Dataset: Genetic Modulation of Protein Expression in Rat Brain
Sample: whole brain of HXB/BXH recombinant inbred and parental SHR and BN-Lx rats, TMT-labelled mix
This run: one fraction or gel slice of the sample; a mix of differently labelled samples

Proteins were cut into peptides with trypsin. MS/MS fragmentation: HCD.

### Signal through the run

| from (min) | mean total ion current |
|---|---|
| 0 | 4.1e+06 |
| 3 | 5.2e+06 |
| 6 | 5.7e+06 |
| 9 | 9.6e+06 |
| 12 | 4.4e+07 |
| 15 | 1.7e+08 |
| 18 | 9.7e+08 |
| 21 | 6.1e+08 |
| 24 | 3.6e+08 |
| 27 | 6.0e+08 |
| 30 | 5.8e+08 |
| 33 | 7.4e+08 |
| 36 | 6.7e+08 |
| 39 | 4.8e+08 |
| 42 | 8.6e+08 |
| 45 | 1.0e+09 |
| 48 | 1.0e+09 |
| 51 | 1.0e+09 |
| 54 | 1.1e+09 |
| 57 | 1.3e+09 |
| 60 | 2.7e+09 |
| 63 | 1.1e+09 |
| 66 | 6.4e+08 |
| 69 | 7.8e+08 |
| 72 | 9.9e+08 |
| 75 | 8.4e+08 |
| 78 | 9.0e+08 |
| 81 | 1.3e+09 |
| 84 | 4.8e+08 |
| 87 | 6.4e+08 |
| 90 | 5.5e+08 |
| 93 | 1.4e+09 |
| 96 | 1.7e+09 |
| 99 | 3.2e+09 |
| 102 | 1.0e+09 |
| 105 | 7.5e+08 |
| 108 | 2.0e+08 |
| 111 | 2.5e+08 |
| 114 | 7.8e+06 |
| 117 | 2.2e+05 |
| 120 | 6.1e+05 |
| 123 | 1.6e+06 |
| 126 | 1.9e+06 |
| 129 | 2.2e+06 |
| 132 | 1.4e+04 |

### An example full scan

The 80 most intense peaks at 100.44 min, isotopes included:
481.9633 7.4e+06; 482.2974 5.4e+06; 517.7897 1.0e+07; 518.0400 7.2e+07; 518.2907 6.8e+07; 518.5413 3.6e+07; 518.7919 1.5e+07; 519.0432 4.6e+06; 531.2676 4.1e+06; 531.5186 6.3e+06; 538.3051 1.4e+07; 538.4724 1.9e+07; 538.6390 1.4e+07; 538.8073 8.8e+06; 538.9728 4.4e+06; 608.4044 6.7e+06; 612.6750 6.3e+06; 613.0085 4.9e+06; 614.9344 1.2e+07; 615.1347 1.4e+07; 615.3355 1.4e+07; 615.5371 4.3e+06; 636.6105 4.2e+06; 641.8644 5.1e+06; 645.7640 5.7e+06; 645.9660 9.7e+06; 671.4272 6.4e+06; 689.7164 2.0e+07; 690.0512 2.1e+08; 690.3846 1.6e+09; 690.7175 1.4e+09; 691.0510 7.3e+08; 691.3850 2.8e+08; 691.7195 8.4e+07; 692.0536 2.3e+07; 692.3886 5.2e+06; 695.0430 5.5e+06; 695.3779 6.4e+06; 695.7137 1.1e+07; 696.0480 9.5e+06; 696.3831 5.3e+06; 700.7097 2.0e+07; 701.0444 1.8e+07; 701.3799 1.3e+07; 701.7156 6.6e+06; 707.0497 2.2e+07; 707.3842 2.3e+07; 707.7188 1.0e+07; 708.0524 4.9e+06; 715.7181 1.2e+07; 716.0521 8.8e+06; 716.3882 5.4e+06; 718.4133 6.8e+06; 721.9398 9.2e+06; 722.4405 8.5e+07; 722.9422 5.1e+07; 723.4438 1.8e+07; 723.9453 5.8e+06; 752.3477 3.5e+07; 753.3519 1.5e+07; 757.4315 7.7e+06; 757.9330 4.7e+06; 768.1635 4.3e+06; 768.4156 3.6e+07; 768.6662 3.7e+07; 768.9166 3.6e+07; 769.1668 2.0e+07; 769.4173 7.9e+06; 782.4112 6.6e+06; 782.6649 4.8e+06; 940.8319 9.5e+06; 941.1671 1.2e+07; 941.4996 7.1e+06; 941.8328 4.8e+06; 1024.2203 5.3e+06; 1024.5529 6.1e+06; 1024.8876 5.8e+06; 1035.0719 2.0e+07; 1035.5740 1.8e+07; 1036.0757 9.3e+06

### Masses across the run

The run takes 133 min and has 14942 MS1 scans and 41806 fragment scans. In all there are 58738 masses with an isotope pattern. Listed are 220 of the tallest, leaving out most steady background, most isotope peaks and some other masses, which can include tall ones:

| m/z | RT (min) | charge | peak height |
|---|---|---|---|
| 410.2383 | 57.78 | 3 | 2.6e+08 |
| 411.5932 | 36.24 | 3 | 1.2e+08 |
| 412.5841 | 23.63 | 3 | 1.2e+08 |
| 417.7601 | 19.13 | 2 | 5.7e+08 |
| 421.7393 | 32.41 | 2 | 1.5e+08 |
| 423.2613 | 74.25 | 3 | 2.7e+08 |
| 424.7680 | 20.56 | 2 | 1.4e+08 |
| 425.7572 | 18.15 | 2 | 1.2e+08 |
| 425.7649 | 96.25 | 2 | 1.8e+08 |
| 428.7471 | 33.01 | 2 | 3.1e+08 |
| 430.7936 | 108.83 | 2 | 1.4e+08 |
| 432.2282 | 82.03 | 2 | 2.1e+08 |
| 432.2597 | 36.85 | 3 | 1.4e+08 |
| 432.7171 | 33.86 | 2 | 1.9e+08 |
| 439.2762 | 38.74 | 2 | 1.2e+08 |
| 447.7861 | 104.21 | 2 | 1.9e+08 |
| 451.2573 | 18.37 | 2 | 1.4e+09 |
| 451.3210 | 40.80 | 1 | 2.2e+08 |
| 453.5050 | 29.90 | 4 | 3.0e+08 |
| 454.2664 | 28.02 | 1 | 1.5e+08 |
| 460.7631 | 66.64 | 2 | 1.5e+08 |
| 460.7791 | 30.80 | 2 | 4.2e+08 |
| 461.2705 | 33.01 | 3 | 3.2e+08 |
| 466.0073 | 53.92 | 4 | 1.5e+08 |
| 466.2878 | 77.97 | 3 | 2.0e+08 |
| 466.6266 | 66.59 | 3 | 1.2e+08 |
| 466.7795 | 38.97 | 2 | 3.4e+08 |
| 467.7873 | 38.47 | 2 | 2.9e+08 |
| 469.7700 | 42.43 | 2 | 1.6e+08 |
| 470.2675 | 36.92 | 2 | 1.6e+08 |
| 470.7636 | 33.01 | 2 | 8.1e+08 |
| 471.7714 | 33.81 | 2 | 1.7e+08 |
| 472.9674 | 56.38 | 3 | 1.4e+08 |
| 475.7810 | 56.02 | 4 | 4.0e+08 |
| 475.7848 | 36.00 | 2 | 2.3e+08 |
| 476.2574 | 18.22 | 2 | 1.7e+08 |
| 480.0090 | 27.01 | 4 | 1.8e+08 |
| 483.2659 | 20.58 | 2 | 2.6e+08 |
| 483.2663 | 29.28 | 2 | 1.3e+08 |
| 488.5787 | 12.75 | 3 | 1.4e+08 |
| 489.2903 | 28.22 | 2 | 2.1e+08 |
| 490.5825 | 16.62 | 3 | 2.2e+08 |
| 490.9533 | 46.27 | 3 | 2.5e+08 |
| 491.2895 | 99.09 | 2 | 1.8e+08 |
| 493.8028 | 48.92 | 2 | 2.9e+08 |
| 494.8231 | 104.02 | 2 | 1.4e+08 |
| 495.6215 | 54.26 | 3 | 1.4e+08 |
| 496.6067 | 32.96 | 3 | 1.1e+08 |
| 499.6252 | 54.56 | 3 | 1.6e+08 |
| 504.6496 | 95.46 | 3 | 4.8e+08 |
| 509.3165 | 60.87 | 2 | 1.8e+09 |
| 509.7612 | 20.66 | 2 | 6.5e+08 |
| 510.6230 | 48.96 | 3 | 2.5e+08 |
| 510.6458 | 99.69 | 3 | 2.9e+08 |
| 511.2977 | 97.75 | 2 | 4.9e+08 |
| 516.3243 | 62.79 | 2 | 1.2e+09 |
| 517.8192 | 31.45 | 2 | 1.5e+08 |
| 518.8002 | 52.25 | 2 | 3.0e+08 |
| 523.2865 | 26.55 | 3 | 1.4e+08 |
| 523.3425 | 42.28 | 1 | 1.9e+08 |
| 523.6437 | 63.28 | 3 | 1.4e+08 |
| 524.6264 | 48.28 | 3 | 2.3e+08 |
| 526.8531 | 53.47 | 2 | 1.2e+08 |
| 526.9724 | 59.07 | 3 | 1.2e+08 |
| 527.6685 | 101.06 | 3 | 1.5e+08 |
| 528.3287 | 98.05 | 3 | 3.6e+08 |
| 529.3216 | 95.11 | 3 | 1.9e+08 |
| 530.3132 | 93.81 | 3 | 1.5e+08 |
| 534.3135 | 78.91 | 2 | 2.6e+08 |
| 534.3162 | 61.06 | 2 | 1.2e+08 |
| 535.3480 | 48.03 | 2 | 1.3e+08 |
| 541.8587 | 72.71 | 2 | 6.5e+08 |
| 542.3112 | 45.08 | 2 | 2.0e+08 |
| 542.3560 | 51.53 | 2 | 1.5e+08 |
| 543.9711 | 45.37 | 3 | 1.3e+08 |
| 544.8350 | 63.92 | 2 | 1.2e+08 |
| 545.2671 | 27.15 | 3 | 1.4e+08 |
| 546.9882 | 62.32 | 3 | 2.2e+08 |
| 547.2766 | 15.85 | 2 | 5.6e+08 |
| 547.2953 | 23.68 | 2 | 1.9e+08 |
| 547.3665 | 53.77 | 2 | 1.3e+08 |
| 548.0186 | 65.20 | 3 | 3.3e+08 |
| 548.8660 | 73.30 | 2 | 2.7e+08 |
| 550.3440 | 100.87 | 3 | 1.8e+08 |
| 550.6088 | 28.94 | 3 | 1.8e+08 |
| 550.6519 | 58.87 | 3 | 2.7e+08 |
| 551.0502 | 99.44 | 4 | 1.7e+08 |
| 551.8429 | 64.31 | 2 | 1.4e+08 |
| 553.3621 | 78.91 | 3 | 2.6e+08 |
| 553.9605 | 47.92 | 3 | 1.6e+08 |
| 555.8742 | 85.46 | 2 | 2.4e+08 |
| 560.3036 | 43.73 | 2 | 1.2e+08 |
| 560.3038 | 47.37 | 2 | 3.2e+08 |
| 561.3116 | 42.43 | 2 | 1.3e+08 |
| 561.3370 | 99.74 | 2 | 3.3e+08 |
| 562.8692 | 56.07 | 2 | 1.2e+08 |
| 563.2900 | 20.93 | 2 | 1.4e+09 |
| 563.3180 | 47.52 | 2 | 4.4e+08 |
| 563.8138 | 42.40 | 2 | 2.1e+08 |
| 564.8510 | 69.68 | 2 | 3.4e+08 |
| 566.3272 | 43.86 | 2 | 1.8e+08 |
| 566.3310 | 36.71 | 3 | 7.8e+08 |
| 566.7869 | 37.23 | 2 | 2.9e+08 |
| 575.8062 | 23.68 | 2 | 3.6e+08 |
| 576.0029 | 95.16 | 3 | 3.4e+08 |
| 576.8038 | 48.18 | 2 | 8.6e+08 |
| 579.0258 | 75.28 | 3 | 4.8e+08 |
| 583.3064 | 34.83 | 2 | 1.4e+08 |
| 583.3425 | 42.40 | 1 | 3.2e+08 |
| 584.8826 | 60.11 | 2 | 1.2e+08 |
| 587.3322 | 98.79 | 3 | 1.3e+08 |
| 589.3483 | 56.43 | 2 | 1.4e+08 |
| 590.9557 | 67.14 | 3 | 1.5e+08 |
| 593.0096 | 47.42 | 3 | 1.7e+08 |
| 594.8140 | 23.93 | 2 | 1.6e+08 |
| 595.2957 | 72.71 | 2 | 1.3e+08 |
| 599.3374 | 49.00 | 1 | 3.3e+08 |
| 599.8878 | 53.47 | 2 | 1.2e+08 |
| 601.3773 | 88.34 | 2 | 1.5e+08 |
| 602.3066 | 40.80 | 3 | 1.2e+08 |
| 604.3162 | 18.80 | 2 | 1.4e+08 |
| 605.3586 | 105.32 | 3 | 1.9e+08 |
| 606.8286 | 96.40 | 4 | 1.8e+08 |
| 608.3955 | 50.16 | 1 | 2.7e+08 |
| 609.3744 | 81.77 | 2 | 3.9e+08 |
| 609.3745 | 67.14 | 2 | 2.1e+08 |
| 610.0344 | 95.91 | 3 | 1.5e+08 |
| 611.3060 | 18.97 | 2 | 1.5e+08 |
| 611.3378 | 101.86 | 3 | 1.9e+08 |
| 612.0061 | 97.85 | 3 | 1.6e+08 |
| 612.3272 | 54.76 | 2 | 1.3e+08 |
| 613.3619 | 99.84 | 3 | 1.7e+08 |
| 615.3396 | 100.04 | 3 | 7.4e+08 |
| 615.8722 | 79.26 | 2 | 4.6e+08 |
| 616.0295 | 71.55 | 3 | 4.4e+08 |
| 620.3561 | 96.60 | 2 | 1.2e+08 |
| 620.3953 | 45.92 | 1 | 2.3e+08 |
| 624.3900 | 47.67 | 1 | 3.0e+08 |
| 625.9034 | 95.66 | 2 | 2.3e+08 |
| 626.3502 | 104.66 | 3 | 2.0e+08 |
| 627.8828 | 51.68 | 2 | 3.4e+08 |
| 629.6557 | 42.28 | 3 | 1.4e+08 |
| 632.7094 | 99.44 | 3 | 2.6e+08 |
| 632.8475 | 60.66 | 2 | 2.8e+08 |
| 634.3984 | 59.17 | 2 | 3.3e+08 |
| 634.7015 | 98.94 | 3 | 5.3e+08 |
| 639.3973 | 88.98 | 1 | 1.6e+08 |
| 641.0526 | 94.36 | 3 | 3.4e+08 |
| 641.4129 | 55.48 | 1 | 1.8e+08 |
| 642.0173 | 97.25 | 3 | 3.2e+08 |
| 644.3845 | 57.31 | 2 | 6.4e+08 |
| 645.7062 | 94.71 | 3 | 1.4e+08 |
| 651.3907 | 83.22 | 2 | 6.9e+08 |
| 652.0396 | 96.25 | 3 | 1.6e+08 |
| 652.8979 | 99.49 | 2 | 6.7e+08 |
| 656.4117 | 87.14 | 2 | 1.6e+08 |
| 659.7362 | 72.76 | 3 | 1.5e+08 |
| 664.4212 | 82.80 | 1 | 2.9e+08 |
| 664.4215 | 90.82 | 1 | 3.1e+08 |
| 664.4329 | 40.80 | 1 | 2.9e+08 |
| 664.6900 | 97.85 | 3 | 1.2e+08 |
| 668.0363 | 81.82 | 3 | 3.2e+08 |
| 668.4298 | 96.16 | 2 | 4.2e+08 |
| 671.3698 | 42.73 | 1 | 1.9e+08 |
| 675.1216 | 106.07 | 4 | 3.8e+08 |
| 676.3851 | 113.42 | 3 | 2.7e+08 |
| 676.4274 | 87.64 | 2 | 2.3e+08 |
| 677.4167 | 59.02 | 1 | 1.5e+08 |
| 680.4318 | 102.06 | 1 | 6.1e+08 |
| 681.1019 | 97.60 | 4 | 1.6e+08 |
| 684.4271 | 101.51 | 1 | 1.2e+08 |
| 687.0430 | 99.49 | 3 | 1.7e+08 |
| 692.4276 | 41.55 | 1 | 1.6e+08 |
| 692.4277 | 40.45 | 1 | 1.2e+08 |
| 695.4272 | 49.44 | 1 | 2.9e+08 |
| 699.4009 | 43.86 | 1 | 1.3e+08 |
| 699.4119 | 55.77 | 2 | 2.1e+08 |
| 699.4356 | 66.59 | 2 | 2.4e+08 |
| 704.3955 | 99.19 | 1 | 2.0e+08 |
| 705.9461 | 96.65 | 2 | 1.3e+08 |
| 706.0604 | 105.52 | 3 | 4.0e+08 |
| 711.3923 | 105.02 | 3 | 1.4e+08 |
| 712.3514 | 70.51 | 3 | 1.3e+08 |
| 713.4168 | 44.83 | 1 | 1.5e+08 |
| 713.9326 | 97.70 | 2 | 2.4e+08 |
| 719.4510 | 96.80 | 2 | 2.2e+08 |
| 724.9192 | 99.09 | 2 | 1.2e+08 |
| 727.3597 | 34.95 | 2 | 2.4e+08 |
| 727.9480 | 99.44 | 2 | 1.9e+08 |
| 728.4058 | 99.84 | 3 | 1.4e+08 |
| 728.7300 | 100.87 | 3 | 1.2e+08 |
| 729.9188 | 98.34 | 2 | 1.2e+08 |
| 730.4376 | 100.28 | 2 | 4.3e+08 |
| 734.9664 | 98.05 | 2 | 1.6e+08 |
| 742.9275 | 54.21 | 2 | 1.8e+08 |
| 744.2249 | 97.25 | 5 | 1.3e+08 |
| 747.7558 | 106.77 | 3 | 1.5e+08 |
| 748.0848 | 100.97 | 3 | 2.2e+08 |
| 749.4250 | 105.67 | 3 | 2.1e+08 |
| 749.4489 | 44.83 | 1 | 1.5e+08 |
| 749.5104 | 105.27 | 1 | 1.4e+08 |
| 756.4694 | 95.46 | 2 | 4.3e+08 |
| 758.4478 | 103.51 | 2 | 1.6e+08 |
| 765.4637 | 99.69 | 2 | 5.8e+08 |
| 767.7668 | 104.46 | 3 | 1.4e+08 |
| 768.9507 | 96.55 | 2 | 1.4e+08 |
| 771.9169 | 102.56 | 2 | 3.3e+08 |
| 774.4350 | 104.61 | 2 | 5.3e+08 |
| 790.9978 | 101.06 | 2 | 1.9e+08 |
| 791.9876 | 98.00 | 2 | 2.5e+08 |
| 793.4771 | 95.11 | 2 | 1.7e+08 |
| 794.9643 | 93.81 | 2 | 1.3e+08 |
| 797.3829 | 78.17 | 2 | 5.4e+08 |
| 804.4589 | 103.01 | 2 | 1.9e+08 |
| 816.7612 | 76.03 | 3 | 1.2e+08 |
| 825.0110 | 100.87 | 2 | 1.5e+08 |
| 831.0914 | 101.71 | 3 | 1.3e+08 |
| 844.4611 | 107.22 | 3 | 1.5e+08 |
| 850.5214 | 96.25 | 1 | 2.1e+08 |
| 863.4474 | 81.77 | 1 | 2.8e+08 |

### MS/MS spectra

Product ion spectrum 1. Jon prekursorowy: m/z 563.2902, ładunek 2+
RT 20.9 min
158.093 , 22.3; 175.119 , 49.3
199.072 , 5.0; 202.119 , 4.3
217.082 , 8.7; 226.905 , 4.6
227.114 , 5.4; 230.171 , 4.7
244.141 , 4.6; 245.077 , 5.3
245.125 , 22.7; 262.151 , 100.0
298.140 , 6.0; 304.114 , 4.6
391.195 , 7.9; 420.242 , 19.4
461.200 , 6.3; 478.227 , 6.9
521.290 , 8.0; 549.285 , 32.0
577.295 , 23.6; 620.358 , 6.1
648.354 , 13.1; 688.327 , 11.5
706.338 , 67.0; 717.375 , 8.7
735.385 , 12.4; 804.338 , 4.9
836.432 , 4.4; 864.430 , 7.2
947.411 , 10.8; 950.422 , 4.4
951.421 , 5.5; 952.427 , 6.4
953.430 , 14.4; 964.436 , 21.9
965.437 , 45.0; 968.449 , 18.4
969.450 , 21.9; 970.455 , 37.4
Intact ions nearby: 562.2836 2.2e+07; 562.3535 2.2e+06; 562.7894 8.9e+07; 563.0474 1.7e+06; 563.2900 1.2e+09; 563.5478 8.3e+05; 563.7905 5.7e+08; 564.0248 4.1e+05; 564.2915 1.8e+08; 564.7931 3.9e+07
Leading candidate: (tmtpro)-DEVSESR, confident, 99%
Fragment matches: 158.093 -> y1-17, 175.119 -> y1, 199.072 -> int. SE-18, 217.082 -> int. SE, 244.141 -> y2-18, 245.125 -> y2-17, 262.151 -> y2, 304.114 -> int. SES, 391.195 -> y3, 420.242 -> b1, 461.200 -> y4-17, 478.227 -> y4, 521.290 -> a2, 549.285 -> b2, 577.295 -> y5, 620.358 -> a3, 648.354 -> b3, 688.327 -> y6-18, 706.338 -> y6, 717.375 -> b4-18, 735.385 -> b4, 836.432 -> a5, 864.430 -> b5

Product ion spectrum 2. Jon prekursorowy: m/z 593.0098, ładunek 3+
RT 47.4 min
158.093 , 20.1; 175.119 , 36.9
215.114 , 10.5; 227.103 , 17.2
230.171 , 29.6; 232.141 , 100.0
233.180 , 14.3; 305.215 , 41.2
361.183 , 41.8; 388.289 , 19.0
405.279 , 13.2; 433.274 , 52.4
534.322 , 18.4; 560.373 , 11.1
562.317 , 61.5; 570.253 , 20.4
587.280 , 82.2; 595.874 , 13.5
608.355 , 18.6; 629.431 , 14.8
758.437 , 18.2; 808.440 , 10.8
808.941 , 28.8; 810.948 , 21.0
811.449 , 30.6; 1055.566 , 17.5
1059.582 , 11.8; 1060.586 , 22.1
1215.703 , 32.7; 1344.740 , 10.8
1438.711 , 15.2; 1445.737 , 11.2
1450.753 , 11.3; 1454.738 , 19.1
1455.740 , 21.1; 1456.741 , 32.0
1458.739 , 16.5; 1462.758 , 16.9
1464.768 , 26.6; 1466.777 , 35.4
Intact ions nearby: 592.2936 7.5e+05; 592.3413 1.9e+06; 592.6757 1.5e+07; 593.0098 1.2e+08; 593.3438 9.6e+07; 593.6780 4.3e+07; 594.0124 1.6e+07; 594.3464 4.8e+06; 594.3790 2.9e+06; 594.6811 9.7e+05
Leading candidate: (tmtpro)-QEPVK(tmtpro)PEEGR, confident, 99%
Fragment matches: 158.093 -> y1-17, 175.119 -> y1, 215.114 -> y2-17, 227.103 -> int. EP, 232.141 -> y2, 305.215 -> intact tag, 361.183 -> y3, 405.279 -> a1, 433.274 -> b1, 534.322 -> a2, 562.317 -> b2, 570.253 -> y5-17, 587.280 -> y5, 595.874 -> b5^2, 608.355 -> y8^2, 629.431 -> int. PVK(tmtpro), 758.437 -> b4, 1215.703 -> y8, 1344.740 -> y9

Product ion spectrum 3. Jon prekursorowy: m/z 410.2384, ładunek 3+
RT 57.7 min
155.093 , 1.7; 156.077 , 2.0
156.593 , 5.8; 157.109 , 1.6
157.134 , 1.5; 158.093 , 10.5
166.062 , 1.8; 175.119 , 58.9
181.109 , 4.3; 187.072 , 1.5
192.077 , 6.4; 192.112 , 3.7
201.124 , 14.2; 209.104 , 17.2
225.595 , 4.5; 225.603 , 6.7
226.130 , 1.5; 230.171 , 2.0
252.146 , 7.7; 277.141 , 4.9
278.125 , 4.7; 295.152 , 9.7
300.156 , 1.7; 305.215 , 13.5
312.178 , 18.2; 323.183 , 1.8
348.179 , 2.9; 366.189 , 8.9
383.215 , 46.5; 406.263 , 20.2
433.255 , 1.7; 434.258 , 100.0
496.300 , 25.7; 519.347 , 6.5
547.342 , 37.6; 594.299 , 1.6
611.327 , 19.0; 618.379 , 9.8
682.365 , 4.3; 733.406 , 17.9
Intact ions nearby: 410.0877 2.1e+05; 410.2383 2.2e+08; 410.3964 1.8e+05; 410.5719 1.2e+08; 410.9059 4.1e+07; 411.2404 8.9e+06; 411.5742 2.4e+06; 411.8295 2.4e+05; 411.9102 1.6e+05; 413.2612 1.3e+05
Leading candidate: (tmtpro)-ELADIAHR, confident, 99%
Fragment matches: 156.593 -> y2^2, 157.109 -> y1-18, 158.093 -> y1-17, 175.119 -> y1, 181.109 -> int. AH-28, 187.072 -> int. AD, 192.112 -> y3^2, 209.104 -> int. AH, 295.152 -> y2-17, 300.156 -> int. LAD, 305.215 -> intact tag, 312.178 -> y2, 366.189 -> y3-17, 383.215 -> y3, 406.263 -> a1, 434.258 -> b1, 496.300 -> y4, 519.347 -> a2, 547.342 -> b2, 594.299 -> y5-17, 611.327 -> y5, 618.379 -> b3, 682.365 -> y6, 733.406 -> b4

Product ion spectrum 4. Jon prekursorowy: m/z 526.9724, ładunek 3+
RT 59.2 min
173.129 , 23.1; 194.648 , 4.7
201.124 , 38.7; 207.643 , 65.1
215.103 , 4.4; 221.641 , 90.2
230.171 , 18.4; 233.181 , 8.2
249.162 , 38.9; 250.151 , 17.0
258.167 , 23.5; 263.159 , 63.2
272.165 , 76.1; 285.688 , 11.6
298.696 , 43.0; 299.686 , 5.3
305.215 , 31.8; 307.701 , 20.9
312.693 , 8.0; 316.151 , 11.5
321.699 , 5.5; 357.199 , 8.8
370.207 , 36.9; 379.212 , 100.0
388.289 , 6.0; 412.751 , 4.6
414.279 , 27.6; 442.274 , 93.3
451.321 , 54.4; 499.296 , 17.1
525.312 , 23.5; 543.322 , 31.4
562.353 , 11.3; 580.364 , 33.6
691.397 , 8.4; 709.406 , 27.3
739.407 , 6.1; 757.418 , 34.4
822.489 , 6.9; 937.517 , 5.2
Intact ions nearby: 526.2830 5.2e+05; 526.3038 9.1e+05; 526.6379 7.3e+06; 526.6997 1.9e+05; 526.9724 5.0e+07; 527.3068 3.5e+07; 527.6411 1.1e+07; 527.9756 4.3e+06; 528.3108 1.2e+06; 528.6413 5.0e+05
Leading candidate: (tmtpro)-HTVDIEEK(tmtpro), confident, 99%
Fragment matches: 173.129 -> int. TV-28, 201.124 -> int. TV, 215.103 -> int. VD, 221.641 -> b1^2, 263.159 -> b2-18^2, 272.165 -> b2^2, 305.215 -> intact tag, 312.693 -> b3-18^2, 316.151 -> int. TVD, 321.699 -> b3^2, 370.207 -> b4-18^2, 379.212 -> b4^2, 414.279 -> a1, 442.274 -> b1, 451.321 -> y1, 525.312 -> b2-18, 543.322 -> b2, 562.353 -> y2-18, 580.364 -> y2, 691.397 -> y3-18, 709.406 -> y3, 739.407 -> b4-18, 757.418 -> b4, 822.489 -> y4, 937.517 -> y5

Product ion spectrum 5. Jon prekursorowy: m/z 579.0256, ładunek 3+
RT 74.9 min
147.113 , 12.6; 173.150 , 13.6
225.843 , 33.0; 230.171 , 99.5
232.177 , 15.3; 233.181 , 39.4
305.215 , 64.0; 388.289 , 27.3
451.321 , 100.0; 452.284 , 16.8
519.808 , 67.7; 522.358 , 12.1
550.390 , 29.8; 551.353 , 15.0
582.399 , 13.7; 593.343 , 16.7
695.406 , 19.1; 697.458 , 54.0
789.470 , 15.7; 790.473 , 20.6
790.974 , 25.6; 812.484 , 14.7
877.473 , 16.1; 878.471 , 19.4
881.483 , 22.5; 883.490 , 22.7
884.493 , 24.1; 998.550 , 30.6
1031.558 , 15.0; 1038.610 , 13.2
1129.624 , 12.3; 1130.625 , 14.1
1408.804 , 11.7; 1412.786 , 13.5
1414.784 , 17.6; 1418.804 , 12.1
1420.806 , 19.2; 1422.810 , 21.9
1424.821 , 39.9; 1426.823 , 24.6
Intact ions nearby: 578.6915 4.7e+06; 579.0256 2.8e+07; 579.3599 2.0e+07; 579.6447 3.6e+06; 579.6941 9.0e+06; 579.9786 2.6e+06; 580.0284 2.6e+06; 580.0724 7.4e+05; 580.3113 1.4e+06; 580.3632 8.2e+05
Leading candidate: (tmtpro)-K(tmtpro)GEDFVK(tmtpro), confident, 99%
Fragment matches: 305.215 -> intact tag, 451.321 -> y1, 519.808 -> b4^2, 550.390 -> y2, 593.343 -> b5^2, 697.458 -> y3, 812.484 -> y4, 998.550 -> y6, 1038.610 -> b4

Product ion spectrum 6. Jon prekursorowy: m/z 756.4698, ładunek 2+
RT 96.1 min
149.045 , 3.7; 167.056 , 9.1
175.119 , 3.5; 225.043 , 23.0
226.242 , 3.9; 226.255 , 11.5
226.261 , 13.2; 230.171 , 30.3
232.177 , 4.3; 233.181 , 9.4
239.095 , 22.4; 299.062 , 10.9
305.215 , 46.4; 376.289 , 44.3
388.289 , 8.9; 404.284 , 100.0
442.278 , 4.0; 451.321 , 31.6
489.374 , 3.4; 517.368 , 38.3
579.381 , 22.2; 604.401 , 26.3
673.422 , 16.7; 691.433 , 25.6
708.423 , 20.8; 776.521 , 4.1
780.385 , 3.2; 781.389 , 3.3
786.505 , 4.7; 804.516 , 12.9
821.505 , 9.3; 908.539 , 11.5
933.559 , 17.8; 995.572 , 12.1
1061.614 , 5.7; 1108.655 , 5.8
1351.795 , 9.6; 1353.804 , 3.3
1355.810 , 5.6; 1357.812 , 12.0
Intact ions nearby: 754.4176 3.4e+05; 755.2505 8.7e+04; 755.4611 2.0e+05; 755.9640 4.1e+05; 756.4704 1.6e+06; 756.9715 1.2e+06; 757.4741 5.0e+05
Leading candidate: (tmtpro)-VISSIEQK(tmtpro), probable, 85%; alternatively (tmtpro)-VLSSIEQK(tmtpro), unlikely, 10%
Fragment matches (top candidate): 305.215 -> intact tag, 376.289 -> a1, 404.284 -> b1, 451.321 -> y1, 489.374 -> a2, 517.368 -> b2, 579.381 -> y2, 604.401 -> b3, 673.422 -> b4-18, 691.433 -> b4, 708.423 -> y3, 776.521 -> a5, 786.505 -> b5-18, 804.516 -> b5, 821.505 -> y4, 908.539 -> y5, 933.559 -> b6, 995.572 -> y6, 1061.614 -> b7, 1108.655 -> y7

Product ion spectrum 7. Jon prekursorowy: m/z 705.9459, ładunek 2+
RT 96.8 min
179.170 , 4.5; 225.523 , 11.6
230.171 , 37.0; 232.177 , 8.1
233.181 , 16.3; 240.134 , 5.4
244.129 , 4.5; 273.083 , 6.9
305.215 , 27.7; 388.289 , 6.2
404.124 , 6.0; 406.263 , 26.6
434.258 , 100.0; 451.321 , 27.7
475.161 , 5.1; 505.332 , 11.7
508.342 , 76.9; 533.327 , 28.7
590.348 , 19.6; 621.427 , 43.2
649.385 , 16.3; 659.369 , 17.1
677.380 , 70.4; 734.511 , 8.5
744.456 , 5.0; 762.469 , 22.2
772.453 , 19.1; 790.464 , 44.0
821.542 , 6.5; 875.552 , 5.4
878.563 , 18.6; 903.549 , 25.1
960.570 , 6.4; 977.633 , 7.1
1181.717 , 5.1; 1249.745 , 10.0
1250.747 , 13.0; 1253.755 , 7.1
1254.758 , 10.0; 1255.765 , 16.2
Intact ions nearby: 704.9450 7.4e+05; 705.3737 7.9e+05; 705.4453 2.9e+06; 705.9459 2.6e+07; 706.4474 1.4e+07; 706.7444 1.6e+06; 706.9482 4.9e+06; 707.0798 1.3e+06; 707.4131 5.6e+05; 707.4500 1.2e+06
Leading candidate: (tmtpro)-EVGSIIGK(tmtpro), confident, 99%
Fragment matches: 244.129 -> int. VGS, 305.215 -> intact tag, 406.263 -> a1, 434.258 -> b1, 451.321 -> y1, 505.332 -> a2, 508.342 -> y2, 533.327 -> b2, 590.348 -> b3, 621.427 -> y3, 649.385 -> a4, 659.369 -> b4-18, 677.380 -> b4, 734.511 -> y4, 762.469 -> a5, 772.453 -> b5-18, 790.464 -> b5, 821.542 -> y5, 875.552 -> a6, 878.563 -> y6, 903.549 -> b6, 960.570 -> b7, 977.633 -> y7

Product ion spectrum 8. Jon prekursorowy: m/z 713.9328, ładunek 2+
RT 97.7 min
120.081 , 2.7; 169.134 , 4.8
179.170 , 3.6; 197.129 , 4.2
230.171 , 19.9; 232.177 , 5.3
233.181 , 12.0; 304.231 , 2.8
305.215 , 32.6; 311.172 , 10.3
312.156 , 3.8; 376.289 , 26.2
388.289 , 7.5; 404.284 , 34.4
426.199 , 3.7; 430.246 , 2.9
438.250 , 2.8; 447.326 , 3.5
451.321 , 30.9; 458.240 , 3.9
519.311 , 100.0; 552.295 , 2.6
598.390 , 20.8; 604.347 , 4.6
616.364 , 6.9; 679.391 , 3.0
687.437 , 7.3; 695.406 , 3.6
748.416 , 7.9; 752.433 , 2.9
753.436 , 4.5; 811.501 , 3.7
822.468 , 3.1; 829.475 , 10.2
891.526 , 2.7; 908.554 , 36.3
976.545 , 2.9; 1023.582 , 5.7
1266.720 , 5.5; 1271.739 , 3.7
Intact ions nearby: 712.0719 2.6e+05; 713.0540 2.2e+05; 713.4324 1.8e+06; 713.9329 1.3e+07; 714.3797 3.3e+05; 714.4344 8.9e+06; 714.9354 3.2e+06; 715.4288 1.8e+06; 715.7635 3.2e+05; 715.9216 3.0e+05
Leading candidate: (tmtpro)-VDPVNFK(tmtpro), probable, 95%
Fragment matches: 120.081 -> imm(F), 169.134 -> int. PV-28, 197.129 -> int. PV, 305.215 -> intact tag, 311.172 -> int. PVN, 312.156 -> int. DPV, 376.289 -> a1, 404.284 -> b1, 426.199 -> int. DPVN, 451.321 -> y1, 458.240 -> int. PVNF, 519.311 -> b2, 598.390 -> y2, 616.364 -> b3, 695.406 -> y3-17, 811.501 -> y4, 829.475 -> b5, 891.526 -> y5-17, 908.554 -> y5, 976.545 -> b6, 1023.582 -> y6

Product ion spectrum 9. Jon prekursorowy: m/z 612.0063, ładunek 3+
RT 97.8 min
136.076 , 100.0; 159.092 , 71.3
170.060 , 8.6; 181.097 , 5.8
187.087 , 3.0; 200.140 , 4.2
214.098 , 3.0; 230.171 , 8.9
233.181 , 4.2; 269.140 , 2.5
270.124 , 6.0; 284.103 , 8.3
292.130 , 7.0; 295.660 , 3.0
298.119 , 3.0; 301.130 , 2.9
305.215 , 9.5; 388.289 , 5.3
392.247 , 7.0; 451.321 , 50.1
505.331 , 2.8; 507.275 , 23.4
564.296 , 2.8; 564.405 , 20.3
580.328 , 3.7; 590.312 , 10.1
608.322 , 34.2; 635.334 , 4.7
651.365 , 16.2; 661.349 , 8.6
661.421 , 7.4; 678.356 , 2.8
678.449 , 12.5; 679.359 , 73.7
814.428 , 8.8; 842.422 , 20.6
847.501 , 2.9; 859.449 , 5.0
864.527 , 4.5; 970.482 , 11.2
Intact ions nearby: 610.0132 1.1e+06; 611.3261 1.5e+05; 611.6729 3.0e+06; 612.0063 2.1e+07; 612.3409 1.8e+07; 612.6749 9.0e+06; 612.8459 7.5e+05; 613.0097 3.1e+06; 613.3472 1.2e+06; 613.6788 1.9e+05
Leading candidate: (tmtpro)-SDTAYQWNLK(tmtpro), confident, 99%
Fragment matches: 136.076 -> imm(Y), 159.092 -> imm(W), 292.130 -> int. YQ, 301.130 -> int. WN, 305.215 -> intact tag, 392.247 -> b1, 451.321 -> y1, 507.275 -> b2, 564.405 -> y2, 580.328 -> a3, 590.312 -> b3-18, 608.322 -> b3, 651.365 -> a4, 661.349 -> b4-18, 661.421 -> y3-17, 678.449 -> y3, 679.359 -> b4, 814.428 -> a5, 842.422 -> b5, 847.501 -> y4-17, 864.527 -> y4, 970.482 -> b6

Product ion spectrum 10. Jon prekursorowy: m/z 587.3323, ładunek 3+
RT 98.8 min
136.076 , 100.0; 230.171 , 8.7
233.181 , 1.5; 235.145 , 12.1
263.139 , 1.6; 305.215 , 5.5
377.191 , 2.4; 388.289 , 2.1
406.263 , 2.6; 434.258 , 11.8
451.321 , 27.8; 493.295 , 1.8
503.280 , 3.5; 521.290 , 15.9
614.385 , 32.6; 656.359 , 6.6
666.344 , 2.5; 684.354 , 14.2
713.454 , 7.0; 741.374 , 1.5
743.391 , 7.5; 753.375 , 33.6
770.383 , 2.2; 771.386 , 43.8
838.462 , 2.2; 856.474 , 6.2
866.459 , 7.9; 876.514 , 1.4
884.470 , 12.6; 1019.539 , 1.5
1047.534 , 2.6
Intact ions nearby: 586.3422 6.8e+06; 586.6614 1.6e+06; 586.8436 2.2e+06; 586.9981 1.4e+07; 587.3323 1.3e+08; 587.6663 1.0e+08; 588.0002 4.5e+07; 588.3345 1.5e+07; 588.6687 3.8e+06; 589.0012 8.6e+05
Leading candidate: (tmtpro)-ESYSIYVYK(tmtpro), confident, 99%
Fragment matches: 136.076 -> imm(Y), 235.145 -> int. YV-28, 263.139 -> int. YV, 305.215 -> intact tag, 406.263 -> a1, 434.258 -> b1, 451.321 -> y1, 493.295 -> a2, 503.280 -> b2-18, 521.290 -> b2, 614.385 -> y2, 656.359 -> a3, 666.344 -> b3-18, 684.354 -> b3, 713.454 -> y3, 743.391 -> a4, 753.375 -> b4-18, 771.386 -> b4, 856.474 -> a5, 866.459 -> b5-18, 876.514 -> y4, 884.470 -> b5, 1019.539 -> a6, 1047.534 -> b6

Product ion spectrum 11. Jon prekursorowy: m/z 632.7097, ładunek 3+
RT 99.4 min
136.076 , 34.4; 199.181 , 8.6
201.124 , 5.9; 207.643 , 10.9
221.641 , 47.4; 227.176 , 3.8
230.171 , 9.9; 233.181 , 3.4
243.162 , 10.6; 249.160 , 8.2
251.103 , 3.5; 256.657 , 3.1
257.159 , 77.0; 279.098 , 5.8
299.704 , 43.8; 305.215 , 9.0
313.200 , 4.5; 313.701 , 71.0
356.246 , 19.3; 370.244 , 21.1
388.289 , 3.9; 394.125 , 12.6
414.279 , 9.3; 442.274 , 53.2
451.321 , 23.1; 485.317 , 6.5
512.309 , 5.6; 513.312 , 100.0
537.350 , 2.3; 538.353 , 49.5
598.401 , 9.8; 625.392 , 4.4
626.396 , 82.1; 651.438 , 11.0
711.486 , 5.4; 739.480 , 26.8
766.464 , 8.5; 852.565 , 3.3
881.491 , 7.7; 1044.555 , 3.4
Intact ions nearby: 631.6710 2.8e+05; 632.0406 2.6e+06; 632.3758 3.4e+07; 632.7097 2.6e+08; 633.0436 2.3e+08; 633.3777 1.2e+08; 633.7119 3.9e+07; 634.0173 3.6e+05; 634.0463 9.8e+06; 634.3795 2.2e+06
Leading candidate: (tmtpro)-HALIIYDDLSK(tmtpro), confident, 99%
Fragment matches: 136.076 -> imm(Y), 199.181 -> int. LI-28, 201.124 -> int. LS, 221.641 -> b1^2, 227.176 -> int. LI, 251.103 -> int. YD-28, 257.159 -> b2^2, 279.098 -> int. YD, 305.215 -> intact tag, 313.701 -> b3^2, 370.244 -> b4^2, 394.125 -> int. YDD, 414.279 -> a1, 442.274 -> b1, 451.321 -> y1, 485.317 -> a2, 513.312 -> b2, 538.353 -> y2, 598.401 -> a3, 626.396 -> b3, 651.438 -> y3, 711.486 -> a4, 739.480 -> b4, 766.464 -> y4, 852.565 -> b5, 881.491 -> y5, 1044.555 -> y6

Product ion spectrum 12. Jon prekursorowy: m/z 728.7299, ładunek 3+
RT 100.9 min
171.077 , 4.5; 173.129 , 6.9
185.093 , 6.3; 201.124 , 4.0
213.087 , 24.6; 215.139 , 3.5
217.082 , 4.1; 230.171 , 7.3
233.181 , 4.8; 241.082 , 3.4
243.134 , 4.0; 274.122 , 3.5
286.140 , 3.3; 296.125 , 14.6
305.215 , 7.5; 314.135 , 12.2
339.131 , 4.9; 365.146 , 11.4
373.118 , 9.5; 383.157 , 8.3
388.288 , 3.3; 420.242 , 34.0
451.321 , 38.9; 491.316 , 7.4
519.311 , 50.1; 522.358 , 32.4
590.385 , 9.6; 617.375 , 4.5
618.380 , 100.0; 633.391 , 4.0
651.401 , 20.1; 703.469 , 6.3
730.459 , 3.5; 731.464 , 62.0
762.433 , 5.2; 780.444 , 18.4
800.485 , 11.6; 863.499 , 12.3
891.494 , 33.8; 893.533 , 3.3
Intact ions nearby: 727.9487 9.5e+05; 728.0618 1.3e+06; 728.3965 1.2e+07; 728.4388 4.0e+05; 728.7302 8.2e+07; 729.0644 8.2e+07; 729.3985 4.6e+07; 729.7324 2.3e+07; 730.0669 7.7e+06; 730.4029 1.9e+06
Leading candidate: (tmtpro)-DVVIC(cam)PDTSLEEAK(tmtpro), confident, 99%
Fragment matches: 173.129 -> int. SL-28, 185.093 -> int. PD-28, 201.124 -> int. SL, 213.087 -> int. PD, 215.139 -> int. LE-28, 217.082 -> int. DT, 243.134 -> int. LE, 274.122 -> int. IC(cam), 296.125 -> int. PDT-18, 305.215 -> intact tag, 314.135 -> int. PDT, 373.118 -> int. C(cam)PD, 420.242 -> b1, 451.321 -> y1, 491.316 -> a2, 519.311 -> b2, 522.358 -> y2, 590.385 -> a3, 618.380 -> b3, 633.391 -> y3-18, 651.401 -> y3, 703.469 -> a4, 731.464 -> b4, 762.433 -> y4-18, 780.444 -> y4, 863.499 -> a5, 891.494 -> b5, 893.533 -> y5

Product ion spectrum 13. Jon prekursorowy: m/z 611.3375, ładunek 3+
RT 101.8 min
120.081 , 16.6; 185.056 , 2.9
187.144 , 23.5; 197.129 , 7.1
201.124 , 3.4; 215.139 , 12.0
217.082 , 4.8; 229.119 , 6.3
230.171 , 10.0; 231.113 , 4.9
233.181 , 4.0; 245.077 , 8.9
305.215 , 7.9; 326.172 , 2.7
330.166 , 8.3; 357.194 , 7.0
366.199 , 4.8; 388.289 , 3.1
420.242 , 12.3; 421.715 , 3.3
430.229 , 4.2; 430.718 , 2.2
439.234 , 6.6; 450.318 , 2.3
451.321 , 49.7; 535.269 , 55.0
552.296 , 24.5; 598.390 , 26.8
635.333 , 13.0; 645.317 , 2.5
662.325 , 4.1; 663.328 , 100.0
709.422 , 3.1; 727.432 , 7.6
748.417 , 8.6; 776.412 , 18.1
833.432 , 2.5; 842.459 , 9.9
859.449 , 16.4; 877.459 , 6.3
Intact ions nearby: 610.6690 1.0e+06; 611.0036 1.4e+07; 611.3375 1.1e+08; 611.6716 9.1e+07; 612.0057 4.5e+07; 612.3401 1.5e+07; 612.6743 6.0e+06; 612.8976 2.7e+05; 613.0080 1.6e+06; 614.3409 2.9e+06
Leading candidate: (tmtpro)-DDQITLDEFK(tmtpro), confident, 99%
Fragment matches: 120.081 -> imm(F), 187.144 -> int. IT-28, 197.129 -> int. IT-18, 201.124 -> int. LD-28, 215.139 -> int. IT, 217.082 -> int. DE-28, 229.119 -> int. LD, 245.077 -> int. DE, 305.215 -> intact tag, 330.166 -> int. TLD, 420.242 -> b1, 451.321 -> y1, 535.269 -> b2, 598.390 -> y2, 635.333 -> a3, 645.317 -> b3-18, 663.328 -> b3, 709.422 -> y3-18, 727.432 -> y3, 748.417 -> a4, 776.412 -> b4, 842.459 -> y4, 859.449 -> b5-18, 877.459 -> b5

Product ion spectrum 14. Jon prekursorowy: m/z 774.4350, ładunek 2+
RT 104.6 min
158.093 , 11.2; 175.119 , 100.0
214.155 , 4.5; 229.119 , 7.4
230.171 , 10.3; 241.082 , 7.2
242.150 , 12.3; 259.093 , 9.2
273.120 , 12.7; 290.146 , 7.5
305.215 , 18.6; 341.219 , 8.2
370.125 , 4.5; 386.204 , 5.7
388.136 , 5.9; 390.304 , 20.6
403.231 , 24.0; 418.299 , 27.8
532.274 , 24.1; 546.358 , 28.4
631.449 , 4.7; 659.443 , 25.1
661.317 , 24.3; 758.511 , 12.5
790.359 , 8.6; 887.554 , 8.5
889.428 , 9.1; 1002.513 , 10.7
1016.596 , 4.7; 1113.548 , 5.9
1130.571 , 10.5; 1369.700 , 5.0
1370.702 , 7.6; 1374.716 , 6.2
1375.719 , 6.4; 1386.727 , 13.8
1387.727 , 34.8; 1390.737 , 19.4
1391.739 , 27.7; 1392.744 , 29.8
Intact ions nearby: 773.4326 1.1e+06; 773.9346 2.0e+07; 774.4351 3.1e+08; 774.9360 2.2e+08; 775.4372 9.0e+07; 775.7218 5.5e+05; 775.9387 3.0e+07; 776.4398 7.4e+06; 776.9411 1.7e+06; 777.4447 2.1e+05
Leading candidate: (tmtpro)-IQLVEEELDR, confident, 99%
Fragment matches: 158.093 -> y1-17, 175.119 -> y1, 214.155 -> int. QL-28, 229.119 -> int. VE, 241.082 -> int. EE-18, 242.150 -> int. QL, 259.093 -> int. EE, 273.120 -> y2-17, 290.146 -> y2, 305.215 -> intact tag, 341.219 -> int. QLV, 370.125 -> int. EEE-18, 386.204 -> y3-17, 388.136 -> int. EEE, 390.304 -> a1, 403.231 -> y3, 418.299 -> b1, 532.274 -> y4, 546.358 -> b2, 631.449 -> a3, 659.443 -> b3, 661.317 -> y5, 758.511 -> b4, 790.359 -> y6, 887.554 -> b5, 889.428 -> y7, 1002.513 -> y8, 1016.596 -> b6, 1113.548 -> y9-17, 1130.571 -> y9

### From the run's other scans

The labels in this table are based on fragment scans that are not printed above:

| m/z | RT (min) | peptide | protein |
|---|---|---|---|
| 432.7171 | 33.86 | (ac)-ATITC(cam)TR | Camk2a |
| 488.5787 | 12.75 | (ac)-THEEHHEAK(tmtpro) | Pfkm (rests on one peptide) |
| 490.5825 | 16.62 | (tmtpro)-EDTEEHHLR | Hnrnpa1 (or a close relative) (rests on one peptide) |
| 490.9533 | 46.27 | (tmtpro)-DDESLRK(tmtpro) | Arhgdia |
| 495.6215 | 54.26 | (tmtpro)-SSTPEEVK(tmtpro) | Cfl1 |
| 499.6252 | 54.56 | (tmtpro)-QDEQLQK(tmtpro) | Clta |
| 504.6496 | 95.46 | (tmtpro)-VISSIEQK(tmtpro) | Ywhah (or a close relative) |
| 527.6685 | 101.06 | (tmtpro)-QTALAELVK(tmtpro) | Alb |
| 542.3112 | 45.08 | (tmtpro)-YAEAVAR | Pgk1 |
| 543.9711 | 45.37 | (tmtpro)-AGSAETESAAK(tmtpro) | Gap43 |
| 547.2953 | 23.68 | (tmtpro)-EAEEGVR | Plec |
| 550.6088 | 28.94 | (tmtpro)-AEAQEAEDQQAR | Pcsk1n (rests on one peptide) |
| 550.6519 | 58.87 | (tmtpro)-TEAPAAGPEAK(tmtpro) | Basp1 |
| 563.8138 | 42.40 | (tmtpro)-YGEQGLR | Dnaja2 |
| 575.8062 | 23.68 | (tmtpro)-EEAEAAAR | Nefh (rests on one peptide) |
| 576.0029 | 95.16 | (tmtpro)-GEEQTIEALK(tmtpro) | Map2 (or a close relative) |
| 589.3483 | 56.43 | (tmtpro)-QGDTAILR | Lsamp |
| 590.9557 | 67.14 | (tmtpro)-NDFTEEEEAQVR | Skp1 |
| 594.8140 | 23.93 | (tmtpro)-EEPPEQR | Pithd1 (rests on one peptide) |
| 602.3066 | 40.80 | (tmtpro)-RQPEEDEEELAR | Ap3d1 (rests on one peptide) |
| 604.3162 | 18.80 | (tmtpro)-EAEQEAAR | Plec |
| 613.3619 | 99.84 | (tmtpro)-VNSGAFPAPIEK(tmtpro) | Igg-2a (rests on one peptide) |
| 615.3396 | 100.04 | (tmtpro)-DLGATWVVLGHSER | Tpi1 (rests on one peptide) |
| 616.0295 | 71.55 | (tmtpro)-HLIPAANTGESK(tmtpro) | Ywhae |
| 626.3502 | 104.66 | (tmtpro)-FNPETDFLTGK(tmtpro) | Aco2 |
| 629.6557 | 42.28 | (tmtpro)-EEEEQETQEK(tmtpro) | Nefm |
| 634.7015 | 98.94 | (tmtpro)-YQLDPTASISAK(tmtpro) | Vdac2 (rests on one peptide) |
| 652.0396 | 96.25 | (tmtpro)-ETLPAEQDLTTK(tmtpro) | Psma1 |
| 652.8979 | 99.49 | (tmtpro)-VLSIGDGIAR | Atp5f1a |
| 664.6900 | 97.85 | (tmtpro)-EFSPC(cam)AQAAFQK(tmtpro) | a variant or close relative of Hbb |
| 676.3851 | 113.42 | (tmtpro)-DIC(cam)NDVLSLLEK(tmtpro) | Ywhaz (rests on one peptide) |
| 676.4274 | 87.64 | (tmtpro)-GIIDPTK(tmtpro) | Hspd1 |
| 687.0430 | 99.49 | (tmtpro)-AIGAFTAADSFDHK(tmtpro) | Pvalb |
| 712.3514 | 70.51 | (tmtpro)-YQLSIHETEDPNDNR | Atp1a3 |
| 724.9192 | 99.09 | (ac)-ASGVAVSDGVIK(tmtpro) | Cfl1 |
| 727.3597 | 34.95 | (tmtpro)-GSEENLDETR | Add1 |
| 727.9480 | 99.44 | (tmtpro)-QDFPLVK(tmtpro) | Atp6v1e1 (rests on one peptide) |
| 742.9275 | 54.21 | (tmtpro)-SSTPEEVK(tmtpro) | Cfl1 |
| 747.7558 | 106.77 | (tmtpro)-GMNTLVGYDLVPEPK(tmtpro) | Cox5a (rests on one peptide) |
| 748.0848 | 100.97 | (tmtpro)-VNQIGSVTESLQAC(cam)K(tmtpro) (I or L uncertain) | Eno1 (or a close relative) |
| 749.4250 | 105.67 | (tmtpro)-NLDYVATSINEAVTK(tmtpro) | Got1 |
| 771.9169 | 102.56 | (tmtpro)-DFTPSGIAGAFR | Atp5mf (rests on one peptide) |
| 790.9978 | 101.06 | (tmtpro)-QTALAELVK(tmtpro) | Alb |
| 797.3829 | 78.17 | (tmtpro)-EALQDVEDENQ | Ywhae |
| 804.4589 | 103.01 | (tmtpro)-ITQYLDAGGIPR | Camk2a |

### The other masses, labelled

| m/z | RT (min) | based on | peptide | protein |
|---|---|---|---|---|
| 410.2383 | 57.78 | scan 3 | (tmtpro)-ELADIAHR | Aldoa |
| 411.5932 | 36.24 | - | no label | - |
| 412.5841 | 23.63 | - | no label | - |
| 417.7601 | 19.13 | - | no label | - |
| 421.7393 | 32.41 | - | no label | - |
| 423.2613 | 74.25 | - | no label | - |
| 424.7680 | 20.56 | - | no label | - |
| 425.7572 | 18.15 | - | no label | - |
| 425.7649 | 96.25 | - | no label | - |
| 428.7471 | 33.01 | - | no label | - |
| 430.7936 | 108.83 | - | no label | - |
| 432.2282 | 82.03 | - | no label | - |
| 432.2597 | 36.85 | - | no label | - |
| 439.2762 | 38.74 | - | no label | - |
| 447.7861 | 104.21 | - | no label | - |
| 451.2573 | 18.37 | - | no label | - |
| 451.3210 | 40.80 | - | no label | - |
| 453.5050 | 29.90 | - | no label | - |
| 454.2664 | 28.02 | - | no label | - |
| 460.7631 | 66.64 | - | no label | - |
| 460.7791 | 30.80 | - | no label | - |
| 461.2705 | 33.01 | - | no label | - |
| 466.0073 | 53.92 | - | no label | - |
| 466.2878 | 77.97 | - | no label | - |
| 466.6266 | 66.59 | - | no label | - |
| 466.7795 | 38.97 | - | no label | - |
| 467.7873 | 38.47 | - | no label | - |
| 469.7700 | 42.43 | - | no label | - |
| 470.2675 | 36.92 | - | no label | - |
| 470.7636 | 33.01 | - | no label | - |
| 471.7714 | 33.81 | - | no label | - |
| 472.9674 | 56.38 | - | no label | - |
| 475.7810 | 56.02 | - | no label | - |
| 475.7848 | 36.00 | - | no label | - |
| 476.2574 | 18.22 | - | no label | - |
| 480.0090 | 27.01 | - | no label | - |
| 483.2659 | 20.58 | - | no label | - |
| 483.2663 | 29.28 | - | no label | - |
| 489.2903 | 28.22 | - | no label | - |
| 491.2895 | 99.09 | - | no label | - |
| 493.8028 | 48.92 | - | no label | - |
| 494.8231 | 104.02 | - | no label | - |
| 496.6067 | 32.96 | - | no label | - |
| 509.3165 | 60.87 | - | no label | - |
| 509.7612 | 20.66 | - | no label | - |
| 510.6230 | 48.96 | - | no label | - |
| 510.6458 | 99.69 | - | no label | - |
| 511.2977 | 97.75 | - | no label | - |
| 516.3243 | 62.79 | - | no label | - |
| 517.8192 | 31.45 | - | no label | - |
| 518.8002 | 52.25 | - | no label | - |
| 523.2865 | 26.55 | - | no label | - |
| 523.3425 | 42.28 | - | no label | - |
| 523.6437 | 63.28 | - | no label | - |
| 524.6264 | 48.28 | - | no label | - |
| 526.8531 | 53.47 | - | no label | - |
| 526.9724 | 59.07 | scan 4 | (tmtpro)-HTVDIEEK(tmtpro) | Septin5 |
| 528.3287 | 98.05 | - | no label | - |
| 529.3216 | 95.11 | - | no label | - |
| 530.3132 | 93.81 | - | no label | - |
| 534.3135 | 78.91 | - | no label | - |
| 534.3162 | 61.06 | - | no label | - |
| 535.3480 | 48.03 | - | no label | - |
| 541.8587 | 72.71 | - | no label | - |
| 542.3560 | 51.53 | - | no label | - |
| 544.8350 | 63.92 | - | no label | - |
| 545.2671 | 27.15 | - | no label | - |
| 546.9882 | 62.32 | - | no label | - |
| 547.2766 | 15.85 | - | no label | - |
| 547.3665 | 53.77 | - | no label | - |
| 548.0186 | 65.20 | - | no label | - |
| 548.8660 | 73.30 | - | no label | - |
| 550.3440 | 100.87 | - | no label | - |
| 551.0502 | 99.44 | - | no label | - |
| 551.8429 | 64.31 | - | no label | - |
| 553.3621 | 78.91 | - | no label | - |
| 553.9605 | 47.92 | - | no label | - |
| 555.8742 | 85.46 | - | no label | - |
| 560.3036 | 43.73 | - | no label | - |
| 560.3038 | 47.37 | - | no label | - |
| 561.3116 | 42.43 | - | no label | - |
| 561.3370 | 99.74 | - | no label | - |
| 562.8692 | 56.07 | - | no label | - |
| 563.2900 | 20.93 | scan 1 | (tmtpro)-DEVSESR | Nefl |
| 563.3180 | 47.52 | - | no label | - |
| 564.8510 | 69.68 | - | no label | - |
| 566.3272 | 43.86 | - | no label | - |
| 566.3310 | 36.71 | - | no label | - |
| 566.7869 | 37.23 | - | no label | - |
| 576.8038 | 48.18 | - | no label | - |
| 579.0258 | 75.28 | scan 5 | (tmtpro)-K(tmtpro)GEDFVK(tmtpro) | Mdh2 |
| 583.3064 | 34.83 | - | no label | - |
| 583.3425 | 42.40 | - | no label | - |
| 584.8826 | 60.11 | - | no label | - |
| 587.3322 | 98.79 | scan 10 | (tmtpro)-ESYSIYVYK(tmtpro) | a variant or close relative of Histone H2B type 1 (Q00715) |
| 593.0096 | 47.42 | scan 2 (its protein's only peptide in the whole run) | (tmtpro)-QEPVK(tmtpro)PEEGR | Rhoa (rests on one peptide) |
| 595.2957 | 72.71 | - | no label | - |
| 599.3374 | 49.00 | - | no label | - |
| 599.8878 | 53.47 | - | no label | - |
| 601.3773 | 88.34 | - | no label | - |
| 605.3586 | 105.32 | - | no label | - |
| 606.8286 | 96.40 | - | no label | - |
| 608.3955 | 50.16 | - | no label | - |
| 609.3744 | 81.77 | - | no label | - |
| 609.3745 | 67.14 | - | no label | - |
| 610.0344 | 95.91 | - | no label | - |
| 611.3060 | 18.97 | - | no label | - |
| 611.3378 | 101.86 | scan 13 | (tmtpro)-DDQITLDEFK(tmtpro) | Vsnl1 |
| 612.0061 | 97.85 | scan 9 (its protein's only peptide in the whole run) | (tmtpro)-SDTAYQWNLK(tmtpro) | Omg (rests on one peptide) |
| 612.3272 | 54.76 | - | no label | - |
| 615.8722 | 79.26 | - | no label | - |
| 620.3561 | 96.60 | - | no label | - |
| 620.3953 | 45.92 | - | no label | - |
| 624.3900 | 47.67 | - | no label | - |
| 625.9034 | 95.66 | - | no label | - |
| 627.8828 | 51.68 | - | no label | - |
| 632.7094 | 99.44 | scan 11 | (tmtpro)-HALIIYDDLSK(tmtpro) | Atp5f1a |
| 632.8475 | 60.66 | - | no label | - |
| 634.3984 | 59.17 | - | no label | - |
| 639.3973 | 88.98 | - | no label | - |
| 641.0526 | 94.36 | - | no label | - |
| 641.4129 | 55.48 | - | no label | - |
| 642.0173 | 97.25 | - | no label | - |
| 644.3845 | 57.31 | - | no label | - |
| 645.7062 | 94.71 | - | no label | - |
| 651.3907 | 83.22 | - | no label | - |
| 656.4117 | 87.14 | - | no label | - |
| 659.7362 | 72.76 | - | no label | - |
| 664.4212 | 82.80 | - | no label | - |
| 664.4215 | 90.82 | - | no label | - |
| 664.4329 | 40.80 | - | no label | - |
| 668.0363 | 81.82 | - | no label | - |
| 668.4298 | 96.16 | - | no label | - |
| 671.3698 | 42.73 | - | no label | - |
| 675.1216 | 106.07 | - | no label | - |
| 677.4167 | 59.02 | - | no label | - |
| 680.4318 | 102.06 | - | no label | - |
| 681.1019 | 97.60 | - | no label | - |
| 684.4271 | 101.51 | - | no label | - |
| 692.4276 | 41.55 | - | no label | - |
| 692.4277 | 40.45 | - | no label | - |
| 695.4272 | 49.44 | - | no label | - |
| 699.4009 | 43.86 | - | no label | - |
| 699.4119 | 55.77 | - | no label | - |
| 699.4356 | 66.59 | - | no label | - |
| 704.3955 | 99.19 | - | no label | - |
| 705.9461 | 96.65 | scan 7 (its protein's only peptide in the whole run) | (tmtpro)-EVGSIIGK(tmtpro) | K Homology domain-containing protein (A0ABK0LEL2) (rests on one peptide) |
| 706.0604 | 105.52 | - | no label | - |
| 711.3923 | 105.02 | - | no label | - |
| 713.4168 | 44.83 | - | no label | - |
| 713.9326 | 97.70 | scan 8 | (tmtpro)-VDPVNFK(tmtpro) | Hba1 (or a close relative) |
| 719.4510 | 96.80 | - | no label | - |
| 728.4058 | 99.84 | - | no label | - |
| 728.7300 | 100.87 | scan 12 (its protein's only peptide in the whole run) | (tmtpro)-DVVIC(cam)PDTSLEEAK(tmtpro) | Park7 (rests on one peptide) |
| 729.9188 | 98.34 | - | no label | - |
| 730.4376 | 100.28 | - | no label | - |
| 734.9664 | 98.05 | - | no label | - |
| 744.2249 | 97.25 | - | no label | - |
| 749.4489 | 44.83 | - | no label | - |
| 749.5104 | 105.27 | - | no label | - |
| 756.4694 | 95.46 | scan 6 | (tmtpro)-VISSIEQK(tmtpro) | Ywhah (or a close relative) |
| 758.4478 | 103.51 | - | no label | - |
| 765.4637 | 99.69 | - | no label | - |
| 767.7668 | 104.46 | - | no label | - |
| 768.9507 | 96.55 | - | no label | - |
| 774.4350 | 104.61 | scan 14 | (tmtpro)-IQLVEEELDR | Tpm1 (or a close relative) |
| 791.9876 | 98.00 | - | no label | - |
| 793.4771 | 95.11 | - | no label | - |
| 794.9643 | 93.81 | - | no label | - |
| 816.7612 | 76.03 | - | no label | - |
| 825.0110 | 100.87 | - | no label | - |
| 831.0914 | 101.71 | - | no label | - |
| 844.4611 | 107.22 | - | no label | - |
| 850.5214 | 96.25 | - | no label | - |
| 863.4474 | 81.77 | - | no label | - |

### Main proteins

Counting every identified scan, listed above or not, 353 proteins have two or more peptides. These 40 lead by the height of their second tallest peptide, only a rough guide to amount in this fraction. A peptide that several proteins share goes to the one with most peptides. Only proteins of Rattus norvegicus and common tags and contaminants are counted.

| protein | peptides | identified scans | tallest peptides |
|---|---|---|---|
| 14-3-3 protein epsilon (Ywhae, P62260) | 4 | 39 | 5.4e+08 4.4e+08 1.3e+07 |
| ATP synthase F(1) complex subunit alpha, mitochondrial (Atp5f1a, P15999) | 5 | 11 | 6.7e+08 2.6e+08 5.0e+07 |
| Calcium/calmodulin-dependent protein kinase type II subunit alpha (Camk2a, P11275) | 4 | 14 | 1.9e+08 1.9e+08 8.8e+07 |
| Plectin (Plec, P30427) | 7 | 18 | 1.9e+08 1.4e+08 8.9e+07 |
| 60 kDa heat shock protein, mitochondrial (Hspd1, P63039) | 4 | 10 | 2.3e+08 1.3e+08 1.7e+06 |
| Cofilin-1 (Cfl1, P45592) | 3 | 10 | 1.8e+08 1.2e+08 6.4e+07 |
| Neurofilament light polypeptide (Nefl, P19527) | 4 | 28 | 1.4e+09 1.1e+08 1.6e+06 |
| Microtubule-associated protein 2 (Map2, P15146) | 6 | 14 | 3.4e+08 1.1e+08 7.0e+07 |
| S-phase kinase-associated protein 1 (Skp1, Q6PEC4) | 2 | 10 | 1.5e+08 1.1e+08 |
| Aspartate aminotransferase, cytoplasmic (Got1, P13221) | 5 | 7 | 2.1e+08 1.0e+08 1.8e+07 |
| Vesicle-fusing ATPase (Nsf, Q9QUL6) | 3 | 30 | 1.5e+08 9.6e+07 3.5e+07 |
| Isoform 4 of Tropomyosin alpha-1 chain (Tpm1, P04692-4) (or a close relative) | 2 | 10 | 5.3e+08 9.3e+07 |
| Aconitate hydratase, mitochondrial (Aco2, Q9ER34) | 3 | 7 | 2.0e+08 9.1e+07 6.6e+07 |
| Neuromodulin (Gap43, P07936) | 3 | 13 | 1.3e+08 8.7e+07 2.4e+06 |
| Visinin-like protein 1 (Vsnl1, P62762) | 2 | 5 | 1.9e+08 6.7e+07 |
| Spectrin alpha chain, non-erythrocytic 1 (Sptan1, P16086) | 8 | 30 | 7.4e+07 6.4e+07 5.1e+07 |
| Neuronal cell adhesion molecule (Nrcam, P97686) | 3 | 8 | 5.9e+07 5.8e+07 3.0e+06 |
| Cytoplasmic dynein 1 heavy chain 1 (Dync1h1, P38650) | 6 | 11 | 1.0e+08 5.7e+07 3.9e+06 |
| Albumin (Alb, P02770) | 4 | 11 | 1.9e+08 5.7e+07 6.5e+06 |
| MICOS complex subunit MIC60 (Immt, A0A8I6A9C1) | 2 | 20 | 5.8e+07 5.5e+07 |
| AP-2 complex subunit alpha-2 (Ap2a2, P18484) | 3 | 6 | 6.9e+07 4.4e+07 9.2e+06 |
| 4-trimethylaminobutyraldehyde dehydrogenase (Aldh9a1, Q9JLJ3) | 2 | 4 | 5.4e+07 4.1e+07 |
| Septin-11 (Septin11, B3GNI6) | 3 | 4 | 5.8e+07 4.0e+07 5.3e+06 |
| Clathrin light chain A (Clta, P08081) | 4 | 15 | 1.6e+08 3.9e+07 1.5e+07 |
| Myosin-9 (Myh9, Q62812) | 7 | 11 | 1.1e+08 3.9e+07 4.3e+06 |
| Rap1 GTPase-GDP dissociation stimulator 1 (Rap1gds1, A0A0G2K1D2) | 2 | 8 | 9.4e+07 3.9e+07 |
| Hemoglobin subunit beta-1 (Hbb, P02091) | 6 | 7 | 1.2e+08 3.6e+07 4.4e+06 |
| ATP-dependent 6-phosphofructokinase, liver type (Pfkl, P30835) | 2 | 2 | 1.1e+08 3.6e+07 |
| Alanine--tRNA ligase, cytoplasmic (Aars1, P50475) | 3 | 6 | 3.8e+07 3.3e+07 1.3e+07 |
| Prelamin-A/C (C2.1, P70482) | 2 | 4 | 9.1e+07 3.2e+07 |
| Mitogen-activated protein kinase 1 (Mapk1, P63086) | 3 | 12 | 3.5e+07 3.0e+07 3.0e+06 |
| Neurofilament medium polypeptide (Nefm, P12839) | 3 | 9 | 1.4e+08 2.9e+07 1.3e+06 |
| Intercellular adhesion molecule 5 (Icam5, D4A435) | 2 | 5 | 3.6e+07 2.9e+07 |
| 14-3-3 protein eta (Ywhah, P68511) | 3 | 16 | 4.8e+08 2.8e+07 1.4e+06 |
| Ankyrin 2 (Ank2, A0A0G2KAS9) | 6 | 10 | 6.1e+07 2.8e+07 2.2e+07 |
| Neurofascin (Nfasc, P97685) | 4 | 8 | 6.7e+07 2.6e+07 6.1e+06 |
| Transgelin (Tagln, P31232) | 3 | 10 | 6.2e+07 2.5e+07 1.9e+07 |
| Serine--tRNA ligase, cytoplasmic (Sars1, A6HV03) | 2 | 5 | 3.5e+07 2.5e+07 |
| Clathrin heavy chain 1 (Cltc, P11442) | 4 | 11 | 2.8e+07 2.4e+07 2.2e+07 |
| Band 4.1-like protein 1 (Epb41l1, Q9WTP0) | 4 | 8 | 1.1e+08 2.4e+07 8.3e+06 |